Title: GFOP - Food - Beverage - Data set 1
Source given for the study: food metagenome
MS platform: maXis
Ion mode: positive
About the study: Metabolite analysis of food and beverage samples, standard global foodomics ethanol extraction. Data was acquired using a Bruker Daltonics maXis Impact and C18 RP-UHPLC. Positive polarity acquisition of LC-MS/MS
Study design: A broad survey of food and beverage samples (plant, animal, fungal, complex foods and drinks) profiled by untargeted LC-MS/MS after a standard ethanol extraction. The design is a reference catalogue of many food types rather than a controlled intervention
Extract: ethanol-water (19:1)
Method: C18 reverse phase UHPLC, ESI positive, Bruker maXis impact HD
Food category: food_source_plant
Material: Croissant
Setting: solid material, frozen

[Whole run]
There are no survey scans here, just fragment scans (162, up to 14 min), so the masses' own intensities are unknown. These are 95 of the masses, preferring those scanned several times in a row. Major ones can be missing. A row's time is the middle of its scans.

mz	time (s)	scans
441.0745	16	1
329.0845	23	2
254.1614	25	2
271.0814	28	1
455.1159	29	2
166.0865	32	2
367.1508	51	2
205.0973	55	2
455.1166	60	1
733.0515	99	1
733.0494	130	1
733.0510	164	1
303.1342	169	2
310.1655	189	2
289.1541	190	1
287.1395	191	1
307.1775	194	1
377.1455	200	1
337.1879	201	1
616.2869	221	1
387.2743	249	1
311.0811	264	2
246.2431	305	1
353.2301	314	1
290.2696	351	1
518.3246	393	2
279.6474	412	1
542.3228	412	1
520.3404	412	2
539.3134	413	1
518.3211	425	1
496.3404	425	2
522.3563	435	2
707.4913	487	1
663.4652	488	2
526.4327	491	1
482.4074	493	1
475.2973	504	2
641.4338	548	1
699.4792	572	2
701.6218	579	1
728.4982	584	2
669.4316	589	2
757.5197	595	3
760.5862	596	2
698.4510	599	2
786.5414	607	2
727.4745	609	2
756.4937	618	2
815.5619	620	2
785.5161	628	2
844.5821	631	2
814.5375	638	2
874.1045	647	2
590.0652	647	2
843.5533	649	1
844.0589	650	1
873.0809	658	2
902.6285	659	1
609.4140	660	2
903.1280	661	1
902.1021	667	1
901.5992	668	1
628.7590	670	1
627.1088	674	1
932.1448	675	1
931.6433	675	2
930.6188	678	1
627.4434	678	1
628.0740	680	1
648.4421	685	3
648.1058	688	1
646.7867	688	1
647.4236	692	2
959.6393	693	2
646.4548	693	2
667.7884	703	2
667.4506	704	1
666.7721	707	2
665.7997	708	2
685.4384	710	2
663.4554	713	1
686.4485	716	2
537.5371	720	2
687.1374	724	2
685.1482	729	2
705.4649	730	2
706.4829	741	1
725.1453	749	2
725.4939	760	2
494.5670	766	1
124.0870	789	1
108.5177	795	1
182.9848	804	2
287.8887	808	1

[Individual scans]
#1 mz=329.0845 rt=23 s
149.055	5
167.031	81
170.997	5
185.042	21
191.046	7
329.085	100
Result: Ion C12H18NaO9+, likely [M+Na]+ of C12H18O9; structure open. (p = 0.99).
Annotated peaks: 329.085: C12H18NaO9+ precursor; 185.042: C6H10NaO5+; 167.031: C6H8NaO4+

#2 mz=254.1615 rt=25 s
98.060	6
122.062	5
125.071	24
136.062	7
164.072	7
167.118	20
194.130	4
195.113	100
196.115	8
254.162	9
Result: Tentatively Verpacamide A, NC(N)=NCCCC1NC(=O)C2CCCN2C1=O or a related isomer (C11H19N5O2, [M+H]+). (p = 0.66). Likely class: Carboxylic acids and derivatives.
Annotated peaks: 254.162: C11H20N5O2+ precursor; 195.113: C10H15N2O2+; 167.118: C9H15N2O+; 164.072: C9H10NO2+; 136.062: C5H6N5+; 125.071: C6H9N2O+; 98.060: C5H8NO+

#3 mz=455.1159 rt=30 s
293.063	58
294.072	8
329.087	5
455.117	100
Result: Ion C18H24NaO12+, likely [M+Na]+ of C18H24O12; structure open. (p = 0.97).
Annotated peaks: 455.117: C18H24NaO12+ precursor; 329.087: C14H17O9+; 294.072: C12H15NaO7+•; 293.063: C12H14NaO7+
Chance of each structure for C18H24O12 [M+Na]+: Griselinoside, COC(=O)C1=COC(OC2OC(CO)C(O)C(O)C2O)C2C(C(=O)OC)CC(=O)C12: 0.24; Asperulosidic acid, CC(=O)OCC1=CC(O)C2C(C(=O)O)=COC(OC3OC(CO)C(O)C(O)C3O)C12: 0.08; none of these: 0.68

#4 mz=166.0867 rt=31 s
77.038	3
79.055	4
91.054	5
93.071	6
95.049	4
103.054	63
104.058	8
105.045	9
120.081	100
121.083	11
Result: Phenylalanine, C9H11NO2, [M+H]+, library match (level 2). SMILES NC(Cc1ccccc1)C(=O)O.
Annotated peaks: 120.081: C8H10N+ phenylalanine immonium; 103.054: C8H7+; 95.049: C6H7O+; 93.071: C7H9+ (piece *Cc1ccccc1); 91.054: C7H7+ benzyl/tropylium; 79.055: C6H7+ (piece *c1ccccc1)

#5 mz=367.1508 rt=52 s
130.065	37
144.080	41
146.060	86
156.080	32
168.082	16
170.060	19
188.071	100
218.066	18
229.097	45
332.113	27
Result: C17H22N2O7, [M+H]+: 1-beta-D-Glucopyranosyl-L-tryptophan or an isomer (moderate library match). NC(Cc1cn(C2OC(CO)C(O)C(O)C2O)c2ccccc12)C(=O)O.
Annotated peaks: 332.113: C17H18NO6+; 229.097: C13H13N2O2+; 218.066: C8H12NO6+; 188.071: C11H10NO2+; 170.060: C11H8NO+; 168.082: C12H10N+; 146.060: C9H8NO+; 144.080: C10H10N+; 130.065: C9H8N+

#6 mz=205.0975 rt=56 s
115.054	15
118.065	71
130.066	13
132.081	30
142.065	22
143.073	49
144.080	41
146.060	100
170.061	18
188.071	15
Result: C11H12N2O2, seen as [M+H]+. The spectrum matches Tryptophan, NC(Cc1c[nH]c2ccccc12)C(=O)O (MSI level 2). (Indoles and derivatives).
Annotated peaks: 188.071: C11H10NO2+; 170.061: C11H8NO+; 146.060: C9H8NO+; 144.080: C10H10N+; 143.073: C10H9N+•; 142.065: C10H8N+; 132.081: C9H10N+ (piece *Cc1c[nH]c2ccccc12); 130.066: C9H8N+ indolylmethyl (quinolinium); 118.065: C8H8N+ (piece *c1c[nH]c2ccccc12); 115.054: C9H7+

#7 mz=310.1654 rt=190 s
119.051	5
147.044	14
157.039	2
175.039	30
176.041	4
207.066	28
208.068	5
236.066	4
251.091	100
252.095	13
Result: C16H24NO5, seen as [M]+. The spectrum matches Sinapine, COc1cc(C=CC(=O)OCC[N+](C)(C)C)cc(OC)c1O (MSI level 2). Class: Phenylpropanoids and polyketides / Cinnamic acids and derivatives.
Annotated peaks: 251.091: C13H15O5+ (piece *CCOC(=O)C=Cc1cc(OC)c(O)c(OC)c1); 207.066: C11H11O4+ (piece *C(=O)C=Cc1cc(OC)c(O)c(OC)c1); 147.044: C9H7O2+ coumaroyl acylium

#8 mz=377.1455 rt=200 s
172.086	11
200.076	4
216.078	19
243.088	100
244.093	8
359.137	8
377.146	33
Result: [M+H]+ of C17H20N4O6: Riboflavin, Cc1cc2nc3c(=O)[nH]c(=O)nc-3n(CC(O)C(O)C(O)CO)c2cc1C. (p = 0.95). Likely class: Pteridines and derivatives.
Annotated peaks: 377.146: C17H21N4O6+ precursor; 243.088: C12H11N4O2+ (piece *n1c2nc(=O)[nH]c(=O)c-2nc2cc(C)c(C)cc21)
Chance of each structure for C17H20N4O6 [M+H]+: Riboflavin, Cc1cc2nc3c(=O)[nH]c(=O)nc-3n(CC(O)C(O)C(O)CO)c2cc1C: 0.95; none of these: 0.05

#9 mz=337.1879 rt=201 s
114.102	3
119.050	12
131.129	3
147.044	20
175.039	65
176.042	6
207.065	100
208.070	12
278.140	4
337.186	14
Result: Tentatively Sinapoylagmatine, COc1cc(C=CC(=O)NCCCCN=C(N)N)cc(OC)c1O (C16H24N4O4, [M+H]+). (p = 0.66). Likely class: Cinnamic acids and derivatives.
Annotated peaks: 337.186: C16H25N4O4+ precursor; 278.140: C15H20NO4+; 207.065: C11H11O4+; 175.039: C10H7O3+; 147.044: C9H7O2+; 119.050: C8H7O+
Chance of each structure for C16H24N4O4 [M+H]+: Sinapoylagmatine, COc1cc(C=CC(=O)NCCCCN=C(N)N)cc(OC)c1O: 0.66; none of these: 0.34

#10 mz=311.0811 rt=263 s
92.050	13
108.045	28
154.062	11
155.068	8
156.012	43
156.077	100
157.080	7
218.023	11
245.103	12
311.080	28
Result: [M+H]+ of C12H14N4O4S, probably Sulfadimethoxine, COc1cc(NS(=O)(=O)c2ccc(N)cc2)nc(OC)n1. (p = 0.79). Likely class: Benzene and substituted derivatives.
Annotated peaks: 311.080: C12H15N4O4S+ precursor; 245.103: C12H13N4O2+; 218.023: C6H8N3O4S+ (piece *S(=O)(=O)Nc1cc(OC)nc(OC)n1); 156.077: C6H10N3O2+ (piece *Nc1cc(OC)nc(OC)n1); 156.012: C6H6NO2S+ (piece *S(=O)(=O)c1ccc(N)cc1); 154.062: C6H8N3O2+ (piece *Nc1cc(OC)nc(OC)n1); 108.045: C6H6NO+; 92.050: C6H6N+ (piece *c1ccc(N)cc1)
Chance of each structure for C12H14N4O4S [M+H]+: Sulfadimethoxine, COc1cc(NS(=O)(=O)c2ccc(N)cc2)nc(OC)n1: 0.79; sulphamoprine, COc1cc(OC)nc(NS(=O)(=O)c2ccc(N)cc2)n1: 0.09; Sulfadoxine, COc1ncnc(NS(=O)(=O)c2ccc(N)cc2)c1OC: 0.05; none of these: 0.07

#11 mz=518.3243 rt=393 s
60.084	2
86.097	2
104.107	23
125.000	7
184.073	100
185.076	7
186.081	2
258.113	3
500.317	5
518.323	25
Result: Lipid: LPC 18:3 (C26H48NO7P, [M+H]+).
Annotated peaks: 518.323: C26H49NO7P+ precursor; 500.317: C26H47NO6P+; 184.073: C5H15NO4P+; 125.000: C2H6O4P+; 104.107: C5H14NO+

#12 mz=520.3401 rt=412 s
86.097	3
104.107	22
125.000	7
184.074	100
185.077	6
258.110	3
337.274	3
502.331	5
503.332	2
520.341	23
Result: Lipid: LPC 18:2 (C26H50NO7P, [M+H]+).
Annotated peaks: 520.341: C26H51NO7P+ precursor; 502.331: C26H49NO6P+; 184.074: C5H15NO4P+; 125.000: C2H6O4P+; 104.107: C5H14NO+

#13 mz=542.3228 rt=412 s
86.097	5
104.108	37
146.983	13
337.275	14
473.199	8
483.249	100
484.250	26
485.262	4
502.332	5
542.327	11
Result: Elutes with scan 12, and together they fit one molecule, C26H50NO7P, as [M+H]+ there and [M+Na]+ here. That would make the ion C26H50NNaO7P+.
Annotated peaks: 542.327: C26H50NNaO7P+ precursor; 502.332: C26H49NO6P+; 483.249: C23H41NaO7P+; 337.275: C21H37O3+; 104.108: C5H14NO+; 86.097: C5H12N+

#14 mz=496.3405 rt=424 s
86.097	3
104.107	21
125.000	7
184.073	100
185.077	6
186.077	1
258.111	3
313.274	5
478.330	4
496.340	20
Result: Lipid: LPC 16:0 (C24H50NO7P, [M+H]+).
Annotated peaks: 496.340: C24H51NO7P+ precursor; 313.274: C19H37O3+; 184.073: C5H15NO4P+; 125.000: C2H6O4P+; 104.107: C5H14NO+

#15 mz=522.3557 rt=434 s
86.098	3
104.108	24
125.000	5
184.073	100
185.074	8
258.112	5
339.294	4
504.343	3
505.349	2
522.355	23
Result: Lipid: LPC 18:1 (C26H52NO7P, [M+H]+).
Annotated peaks: 522.355: C26H53NO7P+ precursor; 184.073: C5H15NO4P+; 125.000: C2H6O4P+; 104.108: C5H14NO+

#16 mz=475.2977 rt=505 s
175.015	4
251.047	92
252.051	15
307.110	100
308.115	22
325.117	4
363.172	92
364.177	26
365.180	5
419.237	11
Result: Ion C28H44O4P+, likely [M+H]+ of C28H43O4P; structure open. (p = 0.90). Likely class: Organic phosphoric acids and derivatives.
Annotated peaks: 363.172: C20H28O4P+; 307.110: C16H20O4P+; 251.047: C12H12O4P+; 175.015: C6H8O4P+

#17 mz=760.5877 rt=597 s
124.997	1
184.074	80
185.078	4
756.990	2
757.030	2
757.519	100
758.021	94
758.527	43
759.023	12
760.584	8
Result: Lipid: PC 34:1 (C42H82NO8P, [M+H]+).
Annotated peaks: 760.584: C42H83NO8P+ precursor; 184.074: C5H15NO4P+

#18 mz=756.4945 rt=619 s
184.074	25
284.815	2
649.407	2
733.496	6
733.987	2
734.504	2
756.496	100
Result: Likely the lipid PC 36:8 (C44H72NO8P, [M+H-H2O]+). This scan alone may not settle the call. (p = 0.72).
Annotated peaks: 756.496: C44H71NO7P+ precursor; 184.074: C5H15NO4P+

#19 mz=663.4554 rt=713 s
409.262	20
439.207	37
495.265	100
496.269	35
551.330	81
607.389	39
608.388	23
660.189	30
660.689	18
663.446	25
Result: [M+H]+ of C42H63O4P, probably Tris(2,4-di-tert-butylphenyl)phosphate, CC(C)(C)c1ccc(OP(=O)(Oc2ccc(C(C)(C)C)cc2C(C)(C)C)Oc2ccc(C(C)(C)C)cc2C(C)(C)C)c(C(C)(C)C)c1.

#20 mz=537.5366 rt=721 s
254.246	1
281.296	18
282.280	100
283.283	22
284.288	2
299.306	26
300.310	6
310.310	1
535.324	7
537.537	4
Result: Tentatively N-[2-(hexadecanoylamino)ethyl]hexadecanamide, CCCCCCCCCCCCCCCC(=O)NCCNC(=O)CCCCCCCCCCCCCCC or a related isomer (C34H68N2O2, [M+H]+). (p = 0.68). Likely class: Fatty Acyls.
Annotated peaks: 537.537: C34H69N2O2+ precursor; 299.306: C18H39N2O+; 282.280: C18H36NO+; 281.296: C18H37N2+

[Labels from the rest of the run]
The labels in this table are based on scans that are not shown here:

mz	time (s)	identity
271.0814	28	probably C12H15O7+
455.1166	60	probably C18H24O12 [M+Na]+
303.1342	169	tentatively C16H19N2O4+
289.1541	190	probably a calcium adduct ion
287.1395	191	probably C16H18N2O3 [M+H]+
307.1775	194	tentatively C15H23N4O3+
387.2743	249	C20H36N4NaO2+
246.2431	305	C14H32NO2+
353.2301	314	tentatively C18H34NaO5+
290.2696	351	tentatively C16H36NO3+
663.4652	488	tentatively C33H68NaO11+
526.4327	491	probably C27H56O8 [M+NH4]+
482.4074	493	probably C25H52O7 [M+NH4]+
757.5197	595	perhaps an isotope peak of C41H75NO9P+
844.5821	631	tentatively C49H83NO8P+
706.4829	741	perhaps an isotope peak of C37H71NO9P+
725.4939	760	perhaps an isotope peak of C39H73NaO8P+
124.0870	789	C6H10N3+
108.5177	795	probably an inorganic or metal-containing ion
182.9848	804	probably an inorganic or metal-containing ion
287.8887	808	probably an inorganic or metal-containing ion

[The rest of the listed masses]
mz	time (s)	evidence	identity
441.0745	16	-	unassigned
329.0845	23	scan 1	probably C12H18O9 [M+Na]+
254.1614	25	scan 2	tentatively Verpacamide A or an isomer, C11H19N5O2 [M+H]+
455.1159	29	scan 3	probably C18H24O12 [M+Na]+
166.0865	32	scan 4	putatively Phenylalanine, C9H11NO2 [M+H]+
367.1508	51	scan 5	tentatively 1-beta-D-Glucopyranosyl-L-tryptophan or an isomer, C17H22N2O7 [M+H]+
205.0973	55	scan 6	putatively Tryptophan, C11H12N2O2 [M+H]+
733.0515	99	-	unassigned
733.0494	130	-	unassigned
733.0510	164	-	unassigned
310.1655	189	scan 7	putatively Sinapine, C16H24NO5 [M]+
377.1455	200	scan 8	Riboflavin, C17H20N4O6 [M+H]+
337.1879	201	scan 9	tentatively Sinapoylagmatine, C16H24N4O4 [M+H]+
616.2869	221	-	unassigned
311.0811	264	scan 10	likely Sulfadimethoxine, C12H14N4O4S [M+H]+, often an added standard
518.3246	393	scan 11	LPC 18:3, C26H48NO7P [M+H]+
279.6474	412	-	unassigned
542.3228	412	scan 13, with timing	probably [M+Na]+ of the molecule that gives 520.3404 (LPC 18:2)
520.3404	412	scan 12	LPC 18:2, C26H50NO7P [M+H]+
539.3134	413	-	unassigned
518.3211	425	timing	probably [M+Na]+ of the molecule that gives 496.3404 (LPC 16:0)
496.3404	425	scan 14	LPC 16:0, C24H50NO7P [M+H]+
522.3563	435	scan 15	LPC 18:1, C26H52NO7P [M+H]+
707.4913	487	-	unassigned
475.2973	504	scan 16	probably C28H43O4P [M+H]+
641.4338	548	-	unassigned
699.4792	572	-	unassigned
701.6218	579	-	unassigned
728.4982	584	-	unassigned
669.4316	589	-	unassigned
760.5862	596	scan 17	PC 34:1, C42H82NO8P [M+H]+
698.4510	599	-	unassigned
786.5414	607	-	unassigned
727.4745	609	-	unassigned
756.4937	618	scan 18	likely PC 36:8, C44H72NO8P [M+H-H2O]+
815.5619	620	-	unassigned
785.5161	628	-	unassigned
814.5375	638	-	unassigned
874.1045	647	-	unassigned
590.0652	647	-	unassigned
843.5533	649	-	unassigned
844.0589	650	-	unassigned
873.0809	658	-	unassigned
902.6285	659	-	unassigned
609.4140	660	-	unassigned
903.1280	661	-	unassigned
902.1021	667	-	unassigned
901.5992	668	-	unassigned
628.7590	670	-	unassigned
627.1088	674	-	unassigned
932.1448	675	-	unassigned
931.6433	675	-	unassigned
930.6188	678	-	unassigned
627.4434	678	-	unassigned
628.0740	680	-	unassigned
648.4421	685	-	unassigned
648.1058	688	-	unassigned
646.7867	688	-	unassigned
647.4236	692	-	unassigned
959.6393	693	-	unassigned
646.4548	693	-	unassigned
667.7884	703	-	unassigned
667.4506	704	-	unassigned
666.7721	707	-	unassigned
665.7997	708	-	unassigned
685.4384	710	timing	probably [M+Na]+ of the molecule that gives 663.4554 (likely Tris(2,4-di-tert-butylphenyl)phosphate), usually a lab contaminant
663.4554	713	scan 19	likely Tris(2,4-di-tert-butylphenyl)phosphate, C42H63O4P [M+H]+, usually a lab contaminant
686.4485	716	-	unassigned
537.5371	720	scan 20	tentatively N-[2-(hexadecanoylamino)ethyl]hexadecanamide or an isomer, C34H68N2O2 [M+H]+, usually a lab contaminant
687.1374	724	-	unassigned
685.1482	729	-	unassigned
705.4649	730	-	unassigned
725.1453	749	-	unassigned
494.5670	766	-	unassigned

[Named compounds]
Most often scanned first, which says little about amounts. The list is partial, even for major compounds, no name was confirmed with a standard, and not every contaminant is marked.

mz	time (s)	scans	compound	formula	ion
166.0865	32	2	putatively Phenylalanine	C9H11NO2	[M+H]+
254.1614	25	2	tentatively Verpacamide A or an isomer	C11H19N5O2	[M+H]+
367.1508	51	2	tentatively 1-beta-D-Glucopyranosyl-L-tryptophan or an isomer	C17H22N2O7	[M+H]+
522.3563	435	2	LPC 18:1	C26H52NO7P	[M+H]+
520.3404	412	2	LPC 18:2	C26H50NO7P	[M+H]+
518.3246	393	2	LPC 18:3	C26H48NO7P	[M+H]+
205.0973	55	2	putatively Tryptophan	C11H12N2O2	[M+H]+
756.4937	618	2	likely PC 36:8	C44H72NO8P	[M+H-H2O]+
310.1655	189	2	putatively Sinapine	C16H24NO5	[M]+
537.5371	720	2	tentatively N-[2-(hexadecanoylamino)ethyl]hexadecanamide or an isomer, usually a lab contaminant	C34H68N2O2	[M+H]+
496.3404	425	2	LPC 16:0	C24H50NO7P	[M+H]+
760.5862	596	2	PC 34:1	C42H82NO8P	[M+H]+
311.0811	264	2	likely Sulfadimethoxine, often an added standard	C12H14N4O4S	[M+H]+
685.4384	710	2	likely Tris(2,4-di-tert-butylphenyl)phosphate, usually a lab contaminant	C42H63O4P	probably [M+Na]+
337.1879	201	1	tentatively Sinapoylagmatine	C16H24N4O4	[M+H]+
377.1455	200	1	Riboflavin	C17H20N4O6	[M+H]+